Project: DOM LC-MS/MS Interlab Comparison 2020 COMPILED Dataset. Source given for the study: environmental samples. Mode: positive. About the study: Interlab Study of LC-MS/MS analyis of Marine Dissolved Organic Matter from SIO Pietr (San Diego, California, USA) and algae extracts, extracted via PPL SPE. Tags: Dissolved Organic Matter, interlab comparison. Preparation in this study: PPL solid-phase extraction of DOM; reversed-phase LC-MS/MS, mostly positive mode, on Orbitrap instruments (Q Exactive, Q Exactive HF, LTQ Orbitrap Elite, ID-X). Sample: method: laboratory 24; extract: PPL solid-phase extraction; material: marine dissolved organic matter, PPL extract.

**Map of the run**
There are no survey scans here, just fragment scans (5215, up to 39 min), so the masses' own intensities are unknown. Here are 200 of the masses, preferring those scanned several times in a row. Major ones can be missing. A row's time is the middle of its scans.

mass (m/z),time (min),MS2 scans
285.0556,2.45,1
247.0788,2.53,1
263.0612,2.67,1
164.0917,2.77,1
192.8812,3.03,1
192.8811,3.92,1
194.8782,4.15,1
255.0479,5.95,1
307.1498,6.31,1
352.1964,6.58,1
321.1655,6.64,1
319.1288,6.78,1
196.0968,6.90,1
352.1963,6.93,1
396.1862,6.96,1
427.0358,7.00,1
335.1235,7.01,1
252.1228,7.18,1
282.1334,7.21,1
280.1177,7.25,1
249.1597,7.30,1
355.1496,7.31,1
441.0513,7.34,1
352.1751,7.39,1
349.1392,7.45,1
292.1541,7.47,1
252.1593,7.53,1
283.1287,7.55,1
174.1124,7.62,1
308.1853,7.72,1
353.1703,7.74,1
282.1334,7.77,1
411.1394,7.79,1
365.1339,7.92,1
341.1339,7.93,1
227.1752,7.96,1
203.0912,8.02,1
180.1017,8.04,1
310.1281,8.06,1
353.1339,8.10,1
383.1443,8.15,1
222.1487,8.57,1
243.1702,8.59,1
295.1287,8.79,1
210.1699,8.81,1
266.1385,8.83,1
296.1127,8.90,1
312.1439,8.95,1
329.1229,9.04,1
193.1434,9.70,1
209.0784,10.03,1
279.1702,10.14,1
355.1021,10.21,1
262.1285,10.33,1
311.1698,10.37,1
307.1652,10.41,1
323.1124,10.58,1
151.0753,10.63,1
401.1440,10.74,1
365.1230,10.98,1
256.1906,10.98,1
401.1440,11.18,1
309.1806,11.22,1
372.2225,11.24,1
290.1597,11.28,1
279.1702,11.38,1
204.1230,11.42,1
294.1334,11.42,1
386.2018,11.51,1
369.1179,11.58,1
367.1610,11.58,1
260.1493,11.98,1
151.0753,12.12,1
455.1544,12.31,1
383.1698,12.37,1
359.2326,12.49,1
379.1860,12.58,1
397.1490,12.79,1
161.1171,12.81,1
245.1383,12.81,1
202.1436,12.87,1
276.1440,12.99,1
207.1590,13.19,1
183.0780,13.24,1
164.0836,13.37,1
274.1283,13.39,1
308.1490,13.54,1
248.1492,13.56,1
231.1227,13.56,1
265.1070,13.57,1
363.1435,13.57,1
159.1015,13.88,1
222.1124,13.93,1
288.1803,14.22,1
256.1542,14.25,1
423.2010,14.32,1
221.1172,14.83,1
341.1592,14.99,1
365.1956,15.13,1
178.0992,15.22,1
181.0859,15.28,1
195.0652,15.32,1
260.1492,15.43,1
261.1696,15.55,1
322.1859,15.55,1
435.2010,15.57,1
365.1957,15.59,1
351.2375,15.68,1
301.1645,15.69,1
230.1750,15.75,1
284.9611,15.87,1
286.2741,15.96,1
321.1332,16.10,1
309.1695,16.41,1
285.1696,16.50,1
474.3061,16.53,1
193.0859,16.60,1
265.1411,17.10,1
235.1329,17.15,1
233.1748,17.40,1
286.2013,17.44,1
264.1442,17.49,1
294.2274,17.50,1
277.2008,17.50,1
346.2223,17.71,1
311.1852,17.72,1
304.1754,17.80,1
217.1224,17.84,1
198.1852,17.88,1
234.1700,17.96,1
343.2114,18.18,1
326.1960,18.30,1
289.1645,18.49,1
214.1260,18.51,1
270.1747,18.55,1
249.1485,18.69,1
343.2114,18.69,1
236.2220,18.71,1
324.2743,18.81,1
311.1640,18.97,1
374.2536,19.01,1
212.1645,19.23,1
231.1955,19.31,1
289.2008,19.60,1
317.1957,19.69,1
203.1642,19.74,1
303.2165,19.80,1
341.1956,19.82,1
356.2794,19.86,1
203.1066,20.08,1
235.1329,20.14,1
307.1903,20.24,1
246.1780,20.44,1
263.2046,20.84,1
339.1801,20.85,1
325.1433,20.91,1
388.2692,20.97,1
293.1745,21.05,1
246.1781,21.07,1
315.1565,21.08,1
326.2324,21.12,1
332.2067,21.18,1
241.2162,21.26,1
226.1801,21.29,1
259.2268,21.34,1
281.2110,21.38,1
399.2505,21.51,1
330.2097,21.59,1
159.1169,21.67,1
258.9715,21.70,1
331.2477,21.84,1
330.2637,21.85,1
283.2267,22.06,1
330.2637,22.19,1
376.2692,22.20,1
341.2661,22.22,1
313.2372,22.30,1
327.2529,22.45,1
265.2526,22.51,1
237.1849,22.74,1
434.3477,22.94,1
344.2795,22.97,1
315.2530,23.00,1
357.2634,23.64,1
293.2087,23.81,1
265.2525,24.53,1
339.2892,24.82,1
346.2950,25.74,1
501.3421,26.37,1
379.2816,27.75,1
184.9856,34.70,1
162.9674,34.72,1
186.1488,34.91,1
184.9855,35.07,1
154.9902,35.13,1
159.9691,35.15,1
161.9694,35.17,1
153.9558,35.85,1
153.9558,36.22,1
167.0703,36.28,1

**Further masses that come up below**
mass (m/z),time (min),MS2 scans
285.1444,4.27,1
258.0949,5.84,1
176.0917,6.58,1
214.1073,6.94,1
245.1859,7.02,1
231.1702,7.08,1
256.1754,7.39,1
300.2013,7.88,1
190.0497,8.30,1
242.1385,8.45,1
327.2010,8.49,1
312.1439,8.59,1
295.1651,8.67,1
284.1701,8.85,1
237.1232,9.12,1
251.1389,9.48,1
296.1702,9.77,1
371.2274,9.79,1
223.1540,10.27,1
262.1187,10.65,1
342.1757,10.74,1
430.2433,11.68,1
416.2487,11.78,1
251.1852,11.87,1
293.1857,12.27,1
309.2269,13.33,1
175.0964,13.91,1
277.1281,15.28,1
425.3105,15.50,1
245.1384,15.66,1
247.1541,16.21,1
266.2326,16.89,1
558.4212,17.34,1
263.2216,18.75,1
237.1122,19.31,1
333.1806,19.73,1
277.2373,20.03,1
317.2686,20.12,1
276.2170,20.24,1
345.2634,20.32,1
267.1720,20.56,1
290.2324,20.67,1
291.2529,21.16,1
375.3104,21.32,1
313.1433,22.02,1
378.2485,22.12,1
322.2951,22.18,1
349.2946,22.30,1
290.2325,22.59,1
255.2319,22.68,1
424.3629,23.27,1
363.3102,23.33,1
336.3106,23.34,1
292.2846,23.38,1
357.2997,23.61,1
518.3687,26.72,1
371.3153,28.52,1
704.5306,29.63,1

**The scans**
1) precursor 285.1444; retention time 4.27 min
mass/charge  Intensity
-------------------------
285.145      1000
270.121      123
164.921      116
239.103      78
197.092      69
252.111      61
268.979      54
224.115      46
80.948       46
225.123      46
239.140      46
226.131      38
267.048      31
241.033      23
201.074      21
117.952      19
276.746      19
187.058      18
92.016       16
[M+H]+ of C13H20N2O5; best candidate, uncertain: Palythene, CC=CNC1=C(OC)C(=NCC(=O)O)CC(O)(CO)C1. (p = 0.57).
Peaks: 197.092: C9H13N2O3+ loss of C4H8O2; 224.115: C11H16N2O3+•; 225.123: C11H17N2O3+ loss of C2H4O2; 226.131: C11H18N2O3+•; 239.103: C11H15N2O4+ loss of C2H6O; 239.140: C12H19N2O3+ loss of CH2O2; 252.111: C12H16N2O4+•; 270.121: C12H18N2O5+•; 285.145: C13H21N2O5+ (precursor)
Ranked candidates for C13H20N2O5 [M+H]+: Palythene, CC=CNC1=C(OC)C(=NCC(=O)O)CC(O)(CO)C1, p=57%; none of these, p=43%

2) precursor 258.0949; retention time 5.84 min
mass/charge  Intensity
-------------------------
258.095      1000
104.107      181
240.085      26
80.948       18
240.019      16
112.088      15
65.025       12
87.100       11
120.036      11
[M+Na]+ of C9H17NO6; a weak lead is Methyl 2-acetamido-2-deoxy-glucopyranoside, COC1OC(CO)C(O)C(O)C1NC(C)=O or something close to it. (p = 0.57). Likely class: Organooxygen compounds. Another ion of the same compound would help confirm this.
Peaks: 104.107: C5H14NO+; 240.085: C9H15NNaO5+ loss of H2O; 258.095: C9H17NNaO6+ (precursor)

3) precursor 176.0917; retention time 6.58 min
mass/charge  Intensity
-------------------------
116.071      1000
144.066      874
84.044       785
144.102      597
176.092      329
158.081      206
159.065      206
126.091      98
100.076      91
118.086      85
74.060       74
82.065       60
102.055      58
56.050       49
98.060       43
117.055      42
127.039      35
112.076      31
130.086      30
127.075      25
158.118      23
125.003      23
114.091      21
[M+H]+ of C7H13NO4; a weak lead is dimethyl 2-aminopentanedioate, COC(=O)CCC(N)C(=O)OC or something close to it. (p = 0.51).
Peaks: 56.050: C3H6N+; 74.060: C3H8NO+; 82.065: C5H8N+ loss of C2H6O4; 84.044: C4H6NO+ loss of C3H8O3; 98.060: C5H8NO+ loss of C2H6O3; 100.076: C5H10NO+ loss of C2H4O3; 102.055: C4H8NO2+ loss of C3H6O2; 116.071: C5H10NO2+ loss of C2H4O2; 117.055: C5H9O3+ loss of C2H5NO; 118.086: C5H12NO2+ loss of C2H2O2; 144.066: C6H10NO3+ loss of CH4O; 158.081: C7H12NO3+ loss of H2O; 159.065: C7H11O4+ loss of NH3; 176.092: C7H14NO4+ (precursor)
Ranked candidates for C7H13NO4 [M+H]+: dimethyl 2-aminopentanedioate, COC(=O)CCC(N)C(=O)OC, p=39%; none of these, p=61%

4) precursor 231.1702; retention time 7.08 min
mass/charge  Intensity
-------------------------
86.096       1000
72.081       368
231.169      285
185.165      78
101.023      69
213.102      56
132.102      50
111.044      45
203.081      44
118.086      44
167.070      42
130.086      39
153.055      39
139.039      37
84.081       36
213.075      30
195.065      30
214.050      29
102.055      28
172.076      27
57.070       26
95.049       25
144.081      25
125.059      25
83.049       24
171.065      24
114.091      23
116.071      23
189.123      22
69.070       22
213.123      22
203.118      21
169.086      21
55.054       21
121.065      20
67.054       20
[M+H]+ of C11H22N2O3; a weak lead is ValylIsoleucine, CCC(C)C(NC(=O)C(N)C(C)C)C(=O)O or something close to it. (p = 0.52).
Peaks: 72.081: C4H10N+; 86.096: C5H12N+; 101.023: C4H5O3+; 111.044: C6H7O2+; 118.086: C5H12NO2+; 132.102: C6H14NO2+ loss of C5H9NO; 185.165: C10H21N2O+ loss of CH2O2; 231.169: C11H23N2O3+ (precursor)

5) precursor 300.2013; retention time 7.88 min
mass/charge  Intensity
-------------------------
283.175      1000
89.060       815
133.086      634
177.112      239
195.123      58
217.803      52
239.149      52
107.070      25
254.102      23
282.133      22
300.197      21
[M+NH4]+ of C12H26O7: Hexaethylene glycol, OCCOCCOCCOCCOCCOCCO. (p = 0.94).
Peaks: 89.060: C4H9O2+; 133.086: C6H13O3+; 195.123: C8H19O5+; 239.149: C10H23O6+ loss of C2H7NO; 283.175: C12H27O7+ loss of NH3
Ranked candidates for C12H26O7 [M+NH4]+: Hexaethylene glycol, OCCOCCOCCOCCOCCOCCO, p=94%; none of these, p=6%

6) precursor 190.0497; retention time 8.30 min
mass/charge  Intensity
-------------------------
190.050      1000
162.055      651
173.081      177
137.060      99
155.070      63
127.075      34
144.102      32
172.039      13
[M+H]+ of C10H7NO3; best candidate, uncertain: Kynurenic acid, O=C(O)c1cc(=O)c2ccccc2[nH]1. (p = 0.63).
Peaks: 162.055: C9H8NO2+ loss of CO; 190.050: C10H8NO3+ (precursor)
Ranked candidates for C10H7NO3 [M+H]+: Kynurenic acid, O=C(O)c1cc(=O)c2ccccc2[nH]1, p=63%; 8-hydroxy-2-quinolinecarboxylic acid, O=C(O)c1ccc2cccc(O)c2n1, p=6%; none of these, p=31%

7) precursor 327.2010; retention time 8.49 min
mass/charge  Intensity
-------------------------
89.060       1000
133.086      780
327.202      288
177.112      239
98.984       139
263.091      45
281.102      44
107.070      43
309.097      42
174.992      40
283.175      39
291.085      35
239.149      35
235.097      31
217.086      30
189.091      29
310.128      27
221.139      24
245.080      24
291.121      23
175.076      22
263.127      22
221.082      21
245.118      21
[M+H]+ of C14H30O8; a weak lead is heptaethylene glycol, OCCOCCOCCOCCOCCOCCOCCO or something close to it. (p = 0.70).
Peaks: 89.060: C4H9O2+; 107.070: C4H11O3+; 133.086: C6H13O3+; 177.112: C8H17O4+; 327.202: C14H31O8+ (precursor)
Ranked candidates for C14H30O8 [M+H]+: heptaethylene glycol, OCCOCCOCCOCCOCCOCCOCCO, p=14%; none of these, p=86%

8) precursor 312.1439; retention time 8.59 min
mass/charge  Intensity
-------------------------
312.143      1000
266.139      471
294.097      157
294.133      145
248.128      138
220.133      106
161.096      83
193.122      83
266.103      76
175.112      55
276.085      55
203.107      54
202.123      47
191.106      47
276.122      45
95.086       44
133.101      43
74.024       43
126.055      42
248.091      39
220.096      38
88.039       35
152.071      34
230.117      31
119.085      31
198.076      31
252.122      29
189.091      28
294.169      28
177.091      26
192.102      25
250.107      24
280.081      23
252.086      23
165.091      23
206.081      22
[M+H]+ of C15H21NO6; best candidate, uncertain: Domoic acid, CC(=CC=CC(C)C(=O)O)C1CNC(C(=O)O)C1CC(=O)O. (p = 0.56).
Peaks: 74.024: C2H4NO2+; 88.039: C3H6NO2+; 95.086: C7H11+; 119.085: C9H11+; 126.055: C6H8NO2+; 133.101: C10H13+; 152.071: C8H10NO2+; 161.096: C11H13O+; 165.091: C10H13O2+; 175.112: C12H15O+; 177.091: C11H13O2+; 189.091: C12H13O2+; 191.106: C12H15O2+; 192.102: C11H14NO2+; 193.122: C12H17O2+; 198.076: C9H12NO4+; 202.123: C13H16NO+; 203.107: C13H15O2+; 206.081: C11H12NO3+; 220.096: C12H14NO3+ loss of C3H8O3; 220.133: C13H18NO2+ loss of C2H4O4; 230.117: C14H16NO2+; 248.128: C14H18NO3+ loss of CH2O2 + H2O; 250.107: C13H16NO4+ loss of C2H6O2; 252.086: C12H14NO5+ loss of C3H8O; 252.122: C13H18NO4+ loss of C2H4O2; 266.103: C13H16NO5+ loss of C2H6O; 266.139: C14H20NO4+ loss of CH2O2; 294.133: C15H20NO5+ loss of H2O; 312.143: C15H22NO6+ (precursor)
Ranked candidates for C15H21NO6 [M+H]+: Domoic acid, CC(=CC=CC(C)C(=O)O)C1CNC(C(=O)O)C1CC(=O)O, p=56%; none of these, p=44%

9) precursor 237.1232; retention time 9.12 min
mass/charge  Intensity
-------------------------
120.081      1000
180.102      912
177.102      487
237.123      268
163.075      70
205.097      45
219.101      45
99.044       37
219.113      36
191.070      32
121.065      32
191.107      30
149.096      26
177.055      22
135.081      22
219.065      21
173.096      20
[M+H]+ of C12H16N2O3; probably methyl (2S)-2-[(2-aminoacetyl)amino]-3-phenylpropanoate, COC(=O)C(Cc1ccccc1)NC(=O)CN or a near isomer. (p = 0.73).
Peaks: 120.081: C8H10N+; 163.075: C10H11O2+ loss of C2H6N2O; 177.102: C10H13N2O+ loss of C2H4O2; 180.102: C10H14NO2+ loss of C2H3NO; 205.097: C11H13N2O2+ loss of CH4O; 237.123: C12H17N2O3+ (precursor)

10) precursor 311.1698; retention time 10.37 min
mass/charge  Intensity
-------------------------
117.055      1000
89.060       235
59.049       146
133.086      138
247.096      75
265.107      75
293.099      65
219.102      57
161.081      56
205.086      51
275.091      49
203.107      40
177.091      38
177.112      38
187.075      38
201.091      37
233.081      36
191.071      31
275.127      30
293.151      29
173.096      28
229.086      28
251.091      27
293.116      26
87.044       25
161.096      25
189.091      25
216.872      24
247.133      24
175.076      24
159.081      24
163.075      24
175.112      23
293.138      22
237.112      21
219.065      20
[M+H]+ of C13H26O8; a weak lead is COC(=O)COCCOCCOCCOCCOCCO or something close to it. (p = 0.51).
Peaks: 59.049: C3H7O+; 89.060: C4H9O2+; 117.055: C5H9O3+; 133.086: C6H13O3+; 161.081: C7H13O4+
Ranked candidates for C13H26O8 [M+H]+: COC(=O)COCCOCCOCCOCCOCCO, p=20%; none of these, p=80%

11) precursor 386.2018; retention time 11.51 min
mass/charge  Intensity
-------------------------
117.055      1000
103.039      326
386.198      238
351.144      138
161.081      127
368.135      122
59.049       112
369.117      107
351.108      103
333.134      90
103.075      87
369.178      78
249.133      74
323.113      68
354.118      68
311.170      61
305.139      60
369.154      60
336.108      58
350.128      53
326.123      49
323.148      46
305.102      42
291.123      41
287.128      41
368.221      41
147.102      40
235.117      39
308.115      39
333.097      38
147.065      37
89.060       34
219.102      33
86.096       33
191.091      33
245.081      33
[M+NH4]+ of C15H28O10; a weak lead is COC(=O)COCCOCCOCCOCCOCCOCC(=O)O or something close to it. (p = 0.51).
Peaks: 59.049: C3H7O+; 103.039: C4H7O3+; 103.075: C5H11O2+; 117.055: C5H9O3+; 147.102: C7H15O3+; 161.081: C7H13O4+; 249.133: C11H21O6+; 311.170: C13H27O8+ loss of C2H5NO2; 386.198: C15H32NO10+ (precursor)
Ranked candidates for C15H28O10 [M+NH4]+: COC(=O)COCCOCCOCCOCCOCCOCC(=O)O, p=27%; none of these, p=73%

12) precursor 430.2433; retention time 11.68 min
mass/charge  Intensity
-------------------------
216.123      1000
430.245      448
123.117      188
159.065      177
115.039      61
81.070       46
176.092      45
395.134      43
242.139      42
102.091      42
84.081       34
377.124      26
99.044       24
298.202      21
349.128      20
[M+H]+ of C21H35NO8, probably COC(=O)CCC(=O)OCCN1C(C)(C)CC(OC(=O)CCC(=O)OC)CC1(C)C. (p = 0.77).
Peaks: 81.070: C6H9+; 102.091: C5H12NO+; 115.039: C5H7O3+; 123.117: C9H15+; 159.065: C7H11O4+; 176.092: C7H14NO4+; 216.123: C10H18NO4+; 242.139: C12H20NO4+; 430.245: C21H36NO8+ (precursor)
Ranked candidates for C21H35NO8 [M+H]+: COC(=O)CCC(=O)OCCN1C(C)(C)CC(OC(=O)CCC(=O)OC)CC1(C)C, p=77%; none of these, p=23%

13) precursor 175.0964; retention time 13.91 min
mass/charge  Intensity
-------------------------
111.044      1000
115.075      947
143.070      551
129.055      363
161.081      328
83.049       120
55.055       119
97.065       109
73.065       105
[M+H]+ of C8H14O4, probably Dimethyl adipate, COC(=O)CCCCC(=O)OC. (p = 0.76). Likely class: Fatty Acyls.
Peaks: 55.055: C4H7+; 73.065: C4H9O+; 83.049: C5H7O+ loss of C3H8O3; 97.065: C6H9O+ loss of C2H6O3; 111.044: C6H7O2+; 115.075: C6H11O2+ loss of C2H4O2; 129.055: C6H9O3+ loss of C2H6O; 143.070: C7H11O3+ loss of CH4O; 161.081: C7H13O4+ loss of CH2
Ranked candidates for C8H14O4 [M+H]+: Dimethyl adipate, COC(=O)CCCCC(=O)OC, p=76%; none of these, p=24%

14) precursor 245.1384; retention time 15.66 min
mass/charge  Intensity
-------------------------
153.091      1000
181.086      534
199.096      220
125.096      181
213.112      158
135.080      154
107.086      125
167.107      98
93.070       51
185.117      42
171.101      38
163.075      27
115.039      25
[M+H]+ of C12H20O5; a weak lead is dimethyl 4-oxodecanedioate, COC(=O)CCCCCC(=O)CCC(=O)OC or something close to it. (p = 0.52).
Peaks: 93.070: C7H9+; 107.086: C8H11+; 125.096: C8H13O+; 135.080: C9H11O+; 153.091: C9H13O2+ loss of C3H8O3; 167.107: C10H15O2+ loss of C2H6O3; 181.086: C10H13O3+; 185.117: C10H17O3+ loss of C2H4O2; 199.096: C10H15O4+ loss of C2H6O; 213.112: C11H17O4+ loss of CH4O
Ranked candidates for C12H20O5 [M+H]+: dimethyl 4-oxodecanedioate, COC(=O)CCCCCC(=O)CCC(=O)OC, p=38%; dimethyl 5-oxodecanedioate, COC(=O)CCCCC(=O)CCCC(=O)OC, p=4%; dimethyl 2-(3-oxobutyl)hexanedioate, COC(=O)CCCC(CCC(C)=O)C(=O)OC, p=3%; none of these, p=55%

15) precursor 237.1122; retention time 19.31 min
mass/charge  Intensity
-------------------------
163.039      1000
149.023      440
[M+H]+ of C13H16O4; probably Butyl methyl phthalate, CCCCOC(=O)c1ccccc1C(=O)OC or a near isomer. (p = 0.73).
Peaks: 149.023: C8H5O3+ loss of C5H12O; 163.039: C9H7O3+ loss of C4H10O

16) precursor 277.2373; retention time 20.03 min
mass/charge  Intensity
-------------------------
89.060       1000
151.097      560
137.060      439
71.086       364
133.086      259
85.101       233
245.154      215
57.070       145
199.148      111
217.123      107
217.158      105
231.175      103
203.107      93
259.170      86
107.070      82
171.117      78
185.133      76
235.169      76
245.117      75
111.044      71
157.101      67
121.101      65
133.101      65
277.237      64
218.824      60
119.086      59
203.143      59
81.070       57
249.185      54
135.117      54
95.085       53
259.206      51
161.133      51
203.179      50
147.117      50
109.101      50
[M+H]+ of C15H32O4; a weak lead is 2-[2-(2-nonoxyethoxy)ethoxy]ethanol, CCCCCCCCCOCCOCCOCCO or something close to it. (p = 0.50).
Peaks: 57.070: C4H9+; 71.086: C5H11+; 81.070: C6H9+; 85.101: C6H13+; 95.085: C7H11+; 107.070: C4H11O3+; 109.101: C8H13+; 119.086: C9H11+; 121.101: C9H13+; 133.101: C10H13+; 135.117: C10H15+; 147.117: C11H15+; 151.097: C6H15O4+; 161.133: C12H17+; 277.237: C15H33O4+ (precursor)
Ranked candidates for C15H32O4 [M+H]+: 2-[2-(2-nonoxyethoxy)ethoxy]ethanol, CCCCCCCCCOCCOCCOCCO, p=25%; none of these, p=75%

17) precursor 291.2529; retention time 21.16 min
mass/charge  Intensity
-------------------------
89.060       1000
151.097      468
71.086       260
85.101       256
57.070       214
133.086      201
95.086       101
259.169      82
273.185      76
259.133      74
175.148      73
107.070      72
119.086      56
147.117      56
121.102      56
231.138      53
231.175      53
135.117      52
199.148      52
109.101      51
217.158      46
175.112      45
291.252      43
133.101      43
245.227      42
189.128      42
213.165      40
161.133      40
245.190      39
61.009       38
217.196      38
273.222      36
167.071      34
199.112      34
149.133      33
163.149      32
[M+H]+ of C16H34O4; a weak lead is 2-[2-(2-decoxyethoxy)ethoxy]ethanol, CCCCCCCCCCOCCOCCOCCO or something close to it. (p = 0.67).
Peaks: 57.070: C4H9+; 71.086: C5H11+; 85.101: C6H13+; 95.086: C7H11+; 107.070: C4H11O3+; 109.101: C8H13+; 119.086: C9H11+; 121.102: C9H13+; 133.101: C10H13+; 135.117: C10H15+; 147.117: C11H15+; 151.097: C6H15O4+; 175.148: C13H19+; 291.252: C16H35O4+ (precursor)

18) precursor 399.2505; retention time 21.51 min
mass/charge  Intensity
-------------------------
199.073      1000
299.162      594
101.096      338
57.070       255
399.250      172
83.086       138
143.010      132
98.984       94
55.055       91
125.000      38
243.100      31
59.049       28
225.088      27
[M+H]+ of C18H39O7P: Tri(butoxyethyl)phosphate, CCCCOCCOP(=O)(OCCOCCCC)OCCOCCCC. (p = 0.97). Likely class: Organic phosphoric acids and derivatives.
Peaks: 55.055: C4H7+; 57.070: C4H9+; 83.086: C6H11+; 98.984: H4O4P+; 101.096: C6H13O+; 143.010: C2H8O5P+; 199.073: C6H16O5P+; 299.162: C12H28O6P+; 399.250: C18H40O7P+ (precursor)
Ranked candidates for C18H39O7P [M+H]+: Tri(butoxyethyl)phosphate, CCCCOCCOP(=O)(OCCOCCCC)OCCOCCCC, p=97%; none of these, p=3%

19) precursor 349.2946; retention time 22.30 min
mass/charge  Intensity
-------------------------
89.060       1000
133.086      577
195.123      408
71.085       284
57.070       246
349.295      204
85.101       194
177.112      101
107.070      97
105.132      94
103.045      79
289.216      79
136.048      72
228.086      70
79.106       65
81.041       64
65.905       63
[M+H]+ of C19H40O5; probably 2-[2-[2-(2-undecoxyethoxy)ethoxy]ethoxy]ethanol, CCCCCCCCCCCOCCOCCOCCOCCO or a near isomer. (p = 0.71).
Peaks: 57.070: C4H9+; 71.085: C5H11+; 85.101: C6H13+; 107.070: C4H11O3+; 195.123: C8H19O5+; 349.295: C19H41O5+ (precursor)

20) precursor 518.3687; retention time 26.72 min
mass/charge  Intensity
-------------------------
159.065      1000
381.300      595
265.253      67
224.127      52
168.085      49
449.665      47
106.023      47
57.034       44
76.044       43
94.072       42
[M+NH4]+ of C27H48O8; a weak lead is 2,3-diacetyloxypropyl 9-acetyloxyoctadecanoate, CCCCCCCCCC(CCCCCCCC(=O)OCC(COC(C)=O)OC(C)=O)OC(C)=O or something close to it. (p = 0.52).
Peaks: 57.034: C3H5O+; 159.065: C7H11O4+; 265.253: C18H33O+; 381.300: C23H41O4+

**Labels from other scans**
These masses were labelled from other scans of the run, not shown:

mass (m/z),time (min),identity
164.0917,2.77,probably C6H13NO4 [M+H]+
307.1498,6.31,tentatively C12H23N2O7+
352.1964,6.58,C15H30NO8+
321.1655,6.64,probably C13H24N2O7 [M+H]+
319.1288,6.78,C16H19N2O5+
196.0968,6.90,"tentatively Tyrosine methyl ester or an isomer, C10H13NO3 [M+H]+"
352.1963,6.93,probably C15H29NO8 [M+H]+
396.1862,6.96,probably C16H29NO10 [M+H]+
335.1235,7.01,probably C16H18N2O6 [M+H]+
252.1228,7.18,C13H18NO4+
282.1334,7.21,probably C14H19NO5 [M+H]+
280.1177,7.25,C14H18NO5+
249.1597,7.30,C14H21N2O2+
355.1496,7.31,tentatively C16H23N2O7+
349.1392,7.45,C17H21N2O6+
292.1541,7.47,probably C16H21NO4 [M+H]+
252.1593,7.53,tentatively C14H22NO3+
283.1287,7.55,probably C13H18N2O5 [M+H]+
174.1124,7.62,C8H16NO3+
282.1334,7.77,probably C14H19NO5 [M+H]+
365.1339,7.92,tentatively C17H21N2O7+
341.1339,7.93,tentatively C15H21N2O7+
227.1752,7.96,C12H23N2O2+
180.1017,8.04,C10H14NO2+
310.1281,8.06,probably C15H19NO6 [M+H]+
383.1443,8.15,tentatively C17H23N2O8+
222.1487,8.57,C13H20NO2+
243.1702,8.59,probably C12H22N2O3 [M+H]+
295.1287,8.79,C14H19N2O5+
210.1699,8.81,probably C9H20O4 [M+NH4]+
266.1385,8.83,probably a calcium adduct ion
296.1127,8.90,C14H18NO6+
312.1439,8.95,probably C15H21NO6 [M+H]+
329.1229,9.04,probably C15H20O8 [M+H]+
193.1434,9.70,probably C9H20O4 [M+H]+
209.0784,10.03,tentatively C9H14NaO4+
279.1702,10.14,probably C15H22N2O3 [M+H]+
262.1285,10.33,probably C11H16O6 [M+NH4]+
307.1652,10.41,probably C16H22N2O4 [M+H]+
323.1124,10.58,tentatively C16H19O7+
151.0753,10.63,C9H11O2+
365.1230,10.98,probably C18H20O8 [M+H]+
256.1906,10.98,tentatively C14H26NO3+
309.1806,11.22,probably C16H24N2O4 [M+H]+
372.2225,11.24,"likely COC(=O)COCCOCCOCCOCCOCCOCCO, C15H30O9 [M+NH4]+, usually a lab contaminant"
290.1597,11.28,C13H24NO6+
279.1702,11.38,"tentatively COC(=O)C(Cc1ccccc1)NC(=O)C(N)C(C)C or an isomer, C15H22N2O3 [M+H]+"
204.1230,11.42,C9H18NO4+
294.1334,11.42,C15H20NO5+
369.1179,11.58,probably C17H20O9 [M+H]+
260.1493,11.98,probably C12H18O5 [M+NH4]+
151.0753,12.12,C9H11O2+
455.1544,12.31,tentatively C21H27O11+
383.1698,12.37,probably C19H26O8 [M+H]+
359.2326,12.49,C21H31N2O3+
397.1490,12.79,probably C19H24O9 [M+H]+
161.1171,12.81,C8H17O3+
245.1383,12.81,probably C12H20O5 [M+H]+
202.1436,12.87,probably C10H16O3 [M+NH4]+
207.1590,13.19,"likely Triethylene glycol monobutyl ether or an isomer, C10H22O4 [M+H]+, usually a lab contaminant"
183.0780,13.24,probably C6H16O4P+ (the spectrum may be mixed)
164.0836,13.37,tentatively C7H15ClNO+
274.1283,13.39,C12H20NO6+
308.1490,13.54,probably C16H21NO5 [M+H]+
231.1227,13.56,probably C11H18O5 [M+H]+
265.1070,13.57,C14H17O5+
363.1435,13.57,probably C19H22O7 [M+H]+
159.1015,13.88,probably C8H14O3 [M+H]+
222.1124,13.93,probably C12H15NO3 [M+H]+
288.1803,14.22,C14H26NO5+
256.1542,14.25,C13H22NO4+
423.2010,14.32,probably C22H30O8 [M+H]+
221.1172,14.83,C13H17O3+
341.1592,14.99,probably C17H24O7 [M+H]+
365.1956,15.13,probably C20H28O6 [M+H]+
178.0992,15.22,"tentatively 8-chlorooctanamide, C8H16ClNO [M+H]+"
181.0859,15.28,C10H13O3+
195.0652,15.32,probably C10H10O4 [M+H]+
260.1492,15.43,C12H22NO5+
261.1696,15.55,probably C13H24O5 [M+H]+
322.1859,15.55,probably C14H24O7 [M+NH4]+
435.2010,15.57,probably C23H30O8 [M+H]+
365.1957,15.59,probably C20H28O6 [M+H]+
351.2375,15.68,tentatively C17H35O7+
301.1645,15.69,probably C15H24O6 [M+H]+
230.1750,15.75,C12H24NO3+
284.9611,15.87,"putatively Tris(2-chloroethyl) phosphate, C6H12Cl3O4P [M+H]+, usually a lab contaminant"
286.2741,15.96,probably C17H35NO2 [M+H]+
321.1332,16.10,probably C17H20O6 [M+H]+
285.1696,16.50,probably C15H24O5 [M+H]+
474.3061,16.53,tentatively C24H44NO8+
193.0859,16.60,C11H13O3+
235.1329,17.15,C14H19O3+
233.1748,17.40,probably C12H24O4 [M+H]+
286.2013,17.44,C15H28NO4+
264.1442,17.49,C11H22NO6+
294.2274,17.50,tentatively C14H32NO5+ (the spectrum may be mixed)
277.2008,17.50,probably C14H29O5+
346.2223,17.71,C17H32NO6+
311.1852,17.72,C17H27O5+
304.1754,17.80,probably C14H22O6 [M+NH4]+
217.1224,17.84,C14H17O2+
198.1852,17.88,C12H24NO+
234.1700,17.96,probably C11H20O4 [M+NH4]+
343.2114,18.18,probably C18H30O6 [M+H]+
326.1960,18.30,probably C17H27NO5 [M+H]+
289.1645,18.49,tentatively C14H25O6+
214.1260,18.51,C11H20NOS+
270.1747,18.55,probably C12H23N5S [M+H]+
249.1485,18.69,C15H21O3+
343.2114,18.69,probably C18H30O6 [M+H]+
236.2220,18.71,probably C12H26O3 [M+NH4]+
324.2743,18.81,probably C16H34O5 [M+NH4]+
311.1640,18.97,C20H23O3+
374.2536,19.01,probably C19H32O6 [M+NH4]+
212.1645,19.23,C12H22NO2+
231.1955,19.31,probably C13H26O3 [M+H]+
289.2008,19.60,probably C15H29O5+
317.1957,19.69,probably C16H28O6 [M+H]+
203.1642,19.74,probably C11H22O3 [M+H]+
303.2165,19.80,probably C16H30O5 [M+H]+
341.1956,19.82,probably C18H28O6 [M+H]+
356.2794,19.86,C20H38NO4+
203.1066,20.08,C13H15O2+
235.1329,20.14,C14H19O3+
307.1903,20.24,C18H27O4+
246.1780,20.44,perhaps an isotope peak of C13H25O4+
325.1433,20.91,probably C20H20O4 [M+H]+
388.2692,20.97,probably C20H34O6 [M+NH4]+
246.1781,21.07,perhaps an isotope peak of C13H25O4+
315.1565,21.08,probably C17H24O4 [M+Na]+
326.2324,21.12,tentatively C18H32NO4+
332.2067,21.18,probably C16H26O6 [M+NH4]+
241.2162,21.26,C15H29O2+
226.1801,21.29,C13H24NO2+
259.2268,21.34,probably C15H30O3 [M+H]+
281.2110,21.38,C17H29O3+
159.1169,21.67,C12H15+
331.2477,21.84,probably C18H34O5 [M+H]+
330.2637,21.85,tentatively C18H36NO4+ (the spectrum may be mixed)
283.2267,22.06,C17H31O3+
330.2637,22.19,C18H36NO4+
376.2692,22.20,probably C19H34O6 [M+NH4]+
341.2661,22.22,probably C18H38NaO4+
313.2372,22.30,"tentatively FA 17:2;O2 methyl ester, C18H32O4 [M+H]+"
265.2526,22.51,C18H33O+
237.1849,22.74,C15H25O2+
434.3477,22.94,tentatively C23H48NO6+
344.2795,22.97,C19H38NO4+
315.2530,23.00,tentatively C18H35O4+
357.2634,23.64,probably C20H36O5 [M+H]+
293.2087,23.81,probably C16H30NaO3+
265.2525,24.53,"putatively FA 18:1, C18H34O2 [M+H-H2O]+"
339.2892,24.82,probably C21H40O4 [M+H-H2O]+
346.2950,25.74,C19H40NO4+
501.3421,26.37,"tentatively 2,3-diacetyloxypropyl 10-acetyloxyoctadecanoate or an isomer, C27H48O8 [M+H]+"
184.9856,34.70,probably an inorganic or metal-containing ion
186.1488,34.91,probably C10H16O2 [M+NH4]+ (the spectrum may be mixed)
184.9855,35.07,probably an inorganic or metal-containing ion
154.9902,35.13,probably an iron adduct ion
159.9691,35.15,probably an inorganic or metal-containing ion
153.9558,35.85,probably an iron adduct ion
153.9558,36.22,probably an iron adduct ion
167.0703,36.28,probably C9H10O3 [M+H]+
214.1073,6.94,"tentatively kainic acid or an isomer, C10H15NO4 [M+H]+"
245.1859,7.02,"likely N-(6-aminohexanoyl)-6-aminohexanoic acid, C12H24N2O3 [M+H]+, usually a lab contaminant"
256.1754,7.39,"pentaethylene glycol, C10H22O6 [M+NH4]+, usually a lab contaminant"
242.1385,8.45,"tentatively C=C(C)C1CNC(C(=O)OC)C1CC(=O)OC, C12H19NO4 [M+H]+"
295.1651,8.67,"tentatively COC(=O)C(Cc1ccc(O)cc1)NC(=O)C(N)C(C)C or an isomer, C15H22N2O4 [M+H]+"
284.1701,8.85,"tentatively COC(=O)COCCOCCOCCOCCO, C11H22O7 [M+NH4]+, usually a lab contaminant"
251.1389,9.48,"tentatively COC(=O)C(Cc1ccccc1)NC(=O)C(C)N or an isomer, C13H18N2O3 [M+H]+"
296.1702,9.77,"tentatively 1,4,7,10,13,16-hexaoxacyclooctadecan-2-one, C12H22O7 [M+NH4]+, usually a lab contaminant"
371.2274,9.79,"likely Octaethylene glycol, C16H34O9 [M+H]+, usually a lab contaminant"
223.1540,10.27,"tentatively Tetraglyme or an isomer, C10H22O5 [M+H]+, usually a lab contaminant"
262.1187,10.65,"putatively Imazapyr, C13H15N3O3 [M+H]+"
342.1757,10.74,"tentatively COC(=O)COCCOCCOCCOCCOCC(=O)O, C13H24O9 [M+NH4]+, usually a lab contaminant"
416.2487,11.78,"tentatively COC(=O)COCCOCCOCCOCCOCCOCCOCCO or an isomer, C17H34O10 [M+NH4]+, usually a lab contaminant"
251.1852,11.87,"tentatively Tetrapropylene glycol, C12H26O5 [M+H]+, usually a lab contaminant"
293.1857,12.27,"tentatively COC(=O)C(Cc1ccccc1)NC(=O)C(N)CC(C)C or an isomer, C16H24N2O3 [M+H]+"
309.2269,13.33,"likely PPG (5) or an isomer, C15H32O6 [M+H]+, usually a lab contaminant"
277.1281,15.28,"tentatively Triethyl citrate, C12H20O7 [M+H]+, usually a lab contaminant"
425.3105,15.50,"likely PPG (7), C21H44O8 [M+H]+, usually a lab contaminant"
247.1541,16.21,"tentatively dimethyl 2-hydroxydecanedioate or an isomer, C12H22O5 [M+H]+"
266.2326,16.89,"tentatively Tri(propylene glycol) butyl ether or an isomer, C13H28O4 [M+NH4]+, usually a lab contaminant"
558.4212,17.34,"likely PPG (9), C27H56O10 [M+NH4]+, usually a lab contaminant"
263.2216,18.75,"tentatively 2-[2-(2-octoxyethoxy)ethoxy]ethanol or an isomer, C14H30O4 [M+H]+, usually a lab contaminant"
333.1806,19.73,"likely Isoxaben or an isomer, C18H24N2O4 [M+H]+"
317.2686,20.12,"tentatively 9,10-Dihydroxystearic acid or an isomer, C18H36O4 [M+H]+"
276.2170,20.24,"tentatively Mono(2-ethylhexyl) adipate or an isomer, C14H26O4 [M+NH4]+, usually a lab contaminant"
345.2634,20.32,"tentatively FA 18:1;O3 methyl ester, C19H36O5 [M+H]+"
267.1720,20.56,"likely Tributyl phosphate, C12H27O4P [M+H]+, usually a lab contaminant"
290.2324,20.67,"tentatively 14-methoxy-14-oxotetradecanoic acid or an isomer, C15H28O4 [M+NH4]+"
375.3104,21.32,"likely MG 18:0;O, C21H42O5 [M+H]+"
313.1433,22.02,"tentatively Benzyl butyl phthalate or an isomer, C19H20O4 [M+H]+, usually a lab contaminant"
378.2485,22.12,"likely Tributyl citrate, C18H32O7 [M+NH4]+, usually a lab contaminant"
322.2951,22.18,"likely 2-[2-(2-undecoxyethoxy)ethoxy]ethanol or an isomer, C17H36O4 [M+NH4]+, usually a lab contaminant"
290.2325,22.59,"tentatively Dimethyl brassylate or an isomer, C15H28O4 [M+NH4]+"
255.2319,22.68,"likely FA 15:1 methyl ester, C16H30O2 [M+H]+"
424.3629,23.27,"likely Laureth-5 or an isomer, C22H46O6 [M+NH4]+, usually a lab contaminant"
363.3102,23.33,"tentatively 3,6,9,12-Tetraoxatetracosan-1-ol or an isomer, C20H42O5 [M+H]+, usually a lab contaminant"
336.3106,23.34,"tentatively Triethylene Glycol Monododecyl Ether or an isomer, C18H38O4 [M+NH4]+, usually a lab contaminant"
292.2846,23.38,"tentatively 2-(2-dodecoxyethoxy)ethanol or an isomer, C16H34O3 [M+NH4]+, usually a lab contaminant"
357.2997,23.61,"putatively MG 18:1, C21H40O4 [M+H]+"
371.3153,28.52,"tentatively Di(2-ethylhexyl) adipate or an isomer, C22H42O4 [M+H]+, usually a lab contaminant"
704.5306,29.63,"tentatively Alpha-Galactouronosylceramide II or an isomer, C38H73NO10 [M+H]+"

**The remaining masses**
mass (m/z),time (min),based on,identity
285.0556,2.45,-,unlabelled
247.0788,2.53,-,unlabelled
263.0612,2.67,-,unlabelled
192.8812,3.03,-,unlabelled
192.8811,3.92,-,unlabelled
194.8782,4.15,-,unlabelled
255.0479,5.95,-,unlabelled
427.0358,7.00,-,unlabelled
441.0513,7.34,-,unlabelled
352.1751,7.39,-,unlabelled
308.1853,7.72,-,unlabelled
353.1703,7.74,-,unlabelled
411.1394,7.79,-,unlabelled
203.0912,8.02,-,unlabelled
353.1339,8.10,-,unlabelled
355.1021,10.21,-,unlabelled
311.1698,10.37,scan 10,"tentatively COC(=O)COCCOCCOCCOCCOCCO or an isomer, C13H26O8 [M+H]+, usually a lab contaminant"
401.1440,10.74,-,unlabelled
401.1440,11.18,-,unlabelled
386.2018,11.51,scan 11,"tentatively COC(=O)COCCOCCOCCOCCOCCOCC(=O)O or an isomer, C15H28O10 [M+NH4]+, usually a lab contaminant"
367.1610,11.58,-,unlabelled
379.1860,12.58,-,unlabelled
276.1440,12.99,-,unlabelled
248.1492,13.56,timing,probably [M+NH4]+ of the molecule that gives 231.1227 (C11H18O5)
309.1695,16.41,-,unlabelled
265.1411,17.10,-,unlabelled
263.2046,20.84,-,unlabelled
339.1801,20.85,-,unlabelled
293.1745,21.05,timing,probably [M+H]+ of the molecule that gives 315.1565 (C17H24O4)
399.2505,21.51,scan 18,"Tri(butoxyethyl)phosphate, C18H39O7P [M+H]+, usually a lab contaminant"
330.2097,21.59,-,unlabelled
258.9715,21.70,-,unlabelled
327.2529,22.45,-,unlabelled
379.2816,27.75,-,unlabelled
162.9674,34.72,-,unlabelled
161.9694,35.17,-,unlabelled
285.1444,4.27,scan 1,"tentatively Palythene, C13H20N2O5 [M+H]+"
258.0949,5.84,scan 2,"tentatively Methyl 2-acetamido-2-deoxy-glucopyranoside or an isomer, C9H17NO6 [M+Na]+"
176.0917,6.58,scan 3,"tentatively dimethyl 2-aminopentanedioate or an isomer, C7H13NO4 [M+H]+"
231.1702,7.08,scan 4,"tentatively ValylIsoleucine or an isomer, C11H22N2O3 [M+H]+"
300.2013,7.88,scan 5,"Hexaethylene glycol, C12H26O7 [M+NH4]+, usually a lab contaminant"
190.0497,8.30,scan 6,"tentatively Kynurenic acid, C10H7NO3 [M+H]+"
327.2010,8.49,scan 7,"tentatively heptaethylene glycol or an isomer, C14H30O8 [M+H]+, usually a lab contaminant"
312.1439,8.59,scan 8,"tentatively Domoic acid, C15H21NO6 [M+H]+"
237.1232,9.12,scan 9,"likely methyl (2S)-2-[(2-aminoacetyl)amino]-3-phenylpropanoate or an isomer, C12H16N2O3 [M+H]+"
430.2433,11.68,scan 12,"likely COC(=O)CCC(=O)OCCN1C(C)(C)CC(OC(=O)CCC(=O)OC)CC1(C)C, C21H35NO8 [M+H]+, usually a lab contaminant"
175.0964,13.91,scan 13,"likely Dimethyl adipate, C8H14O4 [M+H]+, usually a lab contaminant"
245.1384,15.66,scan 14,"tentatively dimethyl 4-oxodecanedioate or an isomer, C12H20O5 [M+H]+"
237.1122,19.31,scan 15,"likely Butyl methyl phthalate or an isomer, C13H16O4 [M+H]+, usually a lab contaminant"
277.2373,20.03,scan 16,"tentatively 2-[2-(2-nonoxyethoxy)ethoxy]ethanol or an isomer, C15H32O4 [M+H]+, usually a lab contaminant"
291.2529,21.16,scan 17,"tentatively 2-[2-(2-decoxyethoxy)ethoxy]ethanol or an isomer, C16H34O4 [M+H]+, usually a lab contaminant"
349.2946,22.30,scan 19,"likely 2-[2-[2-(2-undecoxyethoxy)ethoxy]ethoxy]ethanol or an isomer, C19H40O5 [M+H]+, usually a lab contaminant"
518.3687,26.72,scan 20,"tentatively 2,3-diacetyloxypropyl 9-acetyloxyoctadecanoate or an isomer, C27H48O8 [M+NH4]+"

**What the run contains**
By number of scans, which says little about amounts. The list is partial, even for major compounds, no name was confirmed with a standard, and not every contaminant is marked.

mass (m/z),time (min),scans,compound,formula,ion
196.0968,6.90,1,tentatively Tyrosine methyl ester or an isomer,C10H13NO3,[M+H]+
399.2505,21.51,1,"Tri(butoxyethyl)phosphate, usually a lab contaminant",C18H39O7P,[M+H]+
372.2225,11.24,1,"likely COC(=O)COCCOCCOCCOCCOCCOCCO, usually a lab contaminant",C15H30O9,[M+NH4]+
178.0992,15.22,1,tentatively 8-chlorooctanamide,C8H16ClNO,[M+H]+
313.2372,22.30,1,tentatively FA 17:2;O2 methyl ester,C18H32O4,[M+H]+
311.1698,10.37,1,"tentatively COC(=O)COCCOCCOCCOCCOCCO or an isomer, usually a lab contaminant",C13H26O8,[M+H]+
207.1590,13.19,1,"likely Triethylene glycol monobutyl ether or an isomer, usually a lab contaminant",C10H22O4,[M+H]+
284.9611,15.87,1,"putatively Tris(2-chloroethyl) phosphate, usually a lab contaminant",C6H12Cl3O4P,[M+H]+
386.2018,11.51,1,"tentatively COC(=O)COCCOCCOCCOCCOCCOCC(=O)O or an isomer, usually a lab contaminant",C15H28O10,[M+NH4]+
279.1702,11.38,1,tentatively COC(=O)C(Cc1ccccc1)NC(=O)C(N)C(C)C or an isomer,C15H22N2O3,[M+H]+
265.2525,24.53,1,putatively FA 18:1,C18H34O2,[M+H-H2O]+
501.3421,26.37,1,"tentatively 2,3-diacetyloxypropyl 10-acetyloxyoctadecanoate or an isomer",C27H48O8,[M+H]+
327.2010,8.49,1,"tentatively heptaethylene glycol or an isomer, usually a lab contaminant",C14H30O8,[M+H]+
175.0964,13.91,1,"likely Dimethyl adipate, usually a lab contaminant",C8H14O4,[M+H]+
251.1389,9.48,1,tentatively COC(=O)C(Cc1ccccc1)NC(=O)C(C)N or an isomer,C13H18N2O3,[M+H]+
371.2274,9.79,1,"likely Octaethylene glycol, usually a lab contaminant",C16H34O9,[M+H]+
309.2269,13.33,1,"likely PPG (5) or an isomer, usually a lab contaminant",C15H32O6,[M+H]+
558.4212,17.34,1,"likely PPG (9), usually a lab contaminant",C27H56O10,[M+NH4]+
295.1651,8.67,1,tentatively COC(=O)C(Cc1ccc(O)cc1)NC(=O)C(N)C(C)C or an isomer,C15H22N2O4,[M+H]+
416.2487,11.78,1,"tentatively COC(=O)COCCOCCOCCOCCOCCOCCOCCO or an isomer, usually a lab contaminant",C17H34O10,[M+NH4]+
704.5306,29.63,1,tentatively Alpha-Galactouronosylceramide II or an isomer,C38H73NO10,[M+H]+
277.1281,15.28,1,"tentatively Triethyl citrate, usually a lab contaminant",C12H20O7,[M+H]+
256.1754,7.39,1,"pentaethylene glycol, usually a lab contaminant",C10H22O6,[M+NH4]+
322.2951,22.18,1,"likely 2-[2-(2-undecoxyethoxy)ethoxy]ethanol or an isomer, usually a lab contaminant",C17H36O4,[M+NH4]+
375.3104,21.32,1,likely MG 18:0;O,C21H42O5,[M+H]+
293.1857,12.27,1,tentatively COC(=O)C(Cc1ccccc1)NC(=O)C(N)CC(C)C or an isomer,C16H24N2O3,[M+H]+
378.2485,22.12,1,"likely Tributyl citrate, usually a lab contaminant",C18H32O7,[M+NH4]+
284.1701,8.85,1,"tentatively COC(=O)COCCOCCOCCOCCO, usually a lab contaminant",C11H22O7,[M+NH4]+
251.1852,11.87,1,"tentatively Tetrapropylene glycol, usually a lab contaminant",C12H26O5,[M+H]+
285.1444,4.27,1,tentatively Palythene,C13H20N2O5,[M+H]+
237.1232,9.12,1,likely methyl (2S)-2-[(2-aminoacetyl)amino]-3-phenylpropanoate or an isomer,C12H16N2O3,[M+H]+
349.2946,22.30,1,"likely 2-[2-[2-(2-undecoxyethoxy)ethoxy]ethoxy]ethanol or an isomer, usually a lab contaminant",C19H40O5,[M+H]+
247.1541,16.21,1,tentatively dimethyl 2-hydroxydecanedioate or an isomer,C12H22O5,[M+H]+
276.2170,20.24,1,"tentatively Mono(2-ethylhexyl) adipate or an isomer, usually a lab contaminant",C14H26O4,[M+NH4]+
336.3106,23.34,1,"tentatively Triethylene Glycol Monododecyl Ether or an isomer, usually a lab contaminant",C18H38O4,[M+NH4]+
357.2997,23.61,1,putatively MG 18:1,C21H40O4,[M+H]+
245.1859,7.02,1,"likely N-(6-aminohexanoyl)-6-aminohexanoic acid, usually a lab contaminant",C12H24N2O3,[M+H]+
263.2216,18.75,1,"tentatively 2-[2-(2-octoxyethoxy)ethoxy]ethanol or an isomer, usually a lab contaminant",C14H30O4,[M+H]+
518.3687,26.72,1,"tentatively 2,3-diacetyloxypropyl 9-acetyloxyoctadecanoate or an isomer",C27H48O8,[M+NH4]+
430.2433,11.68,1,"likely COC(=O)CCC(=O)OCCN1C(C)(C)CC(OC(=O)CCC(=O)OC)CC1(C)C, usually a lab contaminant",C21H35NO8,[M+H]+
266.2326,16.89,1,"tentatively Tri(propylene glycol) butyl ether or an isomer, usually a lab contaminant",C13H28O4,[M+NH4]+
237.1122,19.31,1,"likely Butyl methyl phthalate or an isomer, usually a lab contaminant",C13H16O4,[M+H]+
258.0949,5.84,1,tentatively Methyl 2-acetamido-2-deoxy-glucopyranoside or an isomer,C9H17NO6,[M+Na]+
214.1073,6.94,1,tentatively kainic acid or an isomer,C10H15NO4,[M+H]+
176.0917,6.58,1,tentatively dimethyl 2-aminopentanedioate or an isomer,C7H13NO4,[M+H]+
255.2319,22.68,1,likely FA 15:1 methyl ester,C16H30O2,[M+H]+
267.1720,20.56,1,"likely Tributyl phosphate, usually a lab contaminant",C12H27O4P,[M+H]+
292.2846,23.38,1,"tentatively 2-(2-dodecoxyethoxy)ethanol or an isomer, usually a lab contaminant",C16H34O3,[M+NH4]+
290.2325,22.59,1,tentatively Dimethyl brassylate or an isomer,C15H28O4,[M+NH4]+
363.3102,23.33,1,"tentatively 3,6,9,12-Tetraoxatetracosan-1-ol or an isomer, usually a lab contaminant",C20H42O5,[M+H]+
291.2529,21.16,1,"tentatively 2-[2-(2-decoxyethoxy)ethoxy]ethanol or an isomer, usually a lab contaminant",C16H34O4,[M+H]+
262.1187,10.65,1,putatively Imazapyr,C13H15N3O3,[M+H]+
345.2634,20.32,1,tentatively FA 18:1;O3 methyl ester,C19H36O5,[M+H]+
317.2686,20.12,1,"tentatively 9,10-Dihydroxystearic acid or an isomer",C18H36O4,[M+H]+
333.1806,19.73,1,likely Isoxaben or an isomer,C18H24N2O4,[M+H]+
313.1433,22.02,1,"tentatively Benzyl butyl phthalate or an isomer, usually a lab contaminant",C19H20O4,[M+H]+
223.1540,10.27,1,"tentatively Tetraglyme or an isomer, usually a lab contaminant",C10H22O5,[M+H]+
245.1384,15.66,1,tentatively dimethyl 4-oxodecanedioate or an isomer,C12H20O5,[M+H]+
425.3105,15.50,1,"likely PPG (7), usually a lab contaminant",C21H44O8,[M+H]+
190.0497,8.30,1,tentatively Kynurenic acid,C10H7NO3,[M+H]+
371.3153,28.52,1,"tentatively Di(2-ethylhexyl) adipate or an isomer, usually a lab contaminant",C22H42O4,[M+H]+
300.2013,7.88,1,"Hexaethylene glycol, usually a lab contaminant",C12H26O7,[M+NH4]+
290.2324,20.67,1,tentatively 14-methoxy-14-oxotetradecanoic acid or an isomer,C15H28O4,[M+NH4]+
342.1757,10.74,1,"tentatively COC(=O)COCCOCCOCCOCCOCC(=O)O, usually a lab contaminant",C13H24O9,[M+NH4]+
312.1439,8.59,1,tentatively Domoic acid,C15H21NO6,[M+H]+
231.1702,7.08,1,tentatively ValylIsoleucine or an isomer,C11H22N2O3,[M+H]+
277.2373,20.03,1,"tentatively 2-[2-(2-nonoxyethoxy)ethoxy]ethanol or an isomer, usually a lab contaminant",C15H32O4,[M+H]+
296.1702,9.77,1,"tentatively 1,4,7,10,13,16-hexaoxacyclooctadecan-2-one, usually a lab contaminant",C12H22O7,[M+NH4]+
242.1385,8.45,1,tentatively C=C(C)C1CNC(C(=O)OC)C1CC(=O)OC,C12H19NO4,[M+H]+
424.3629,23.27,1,"likely Laureth-5 or an isomer, usually a lab contaminant",C22H46O6,[M+NH4]+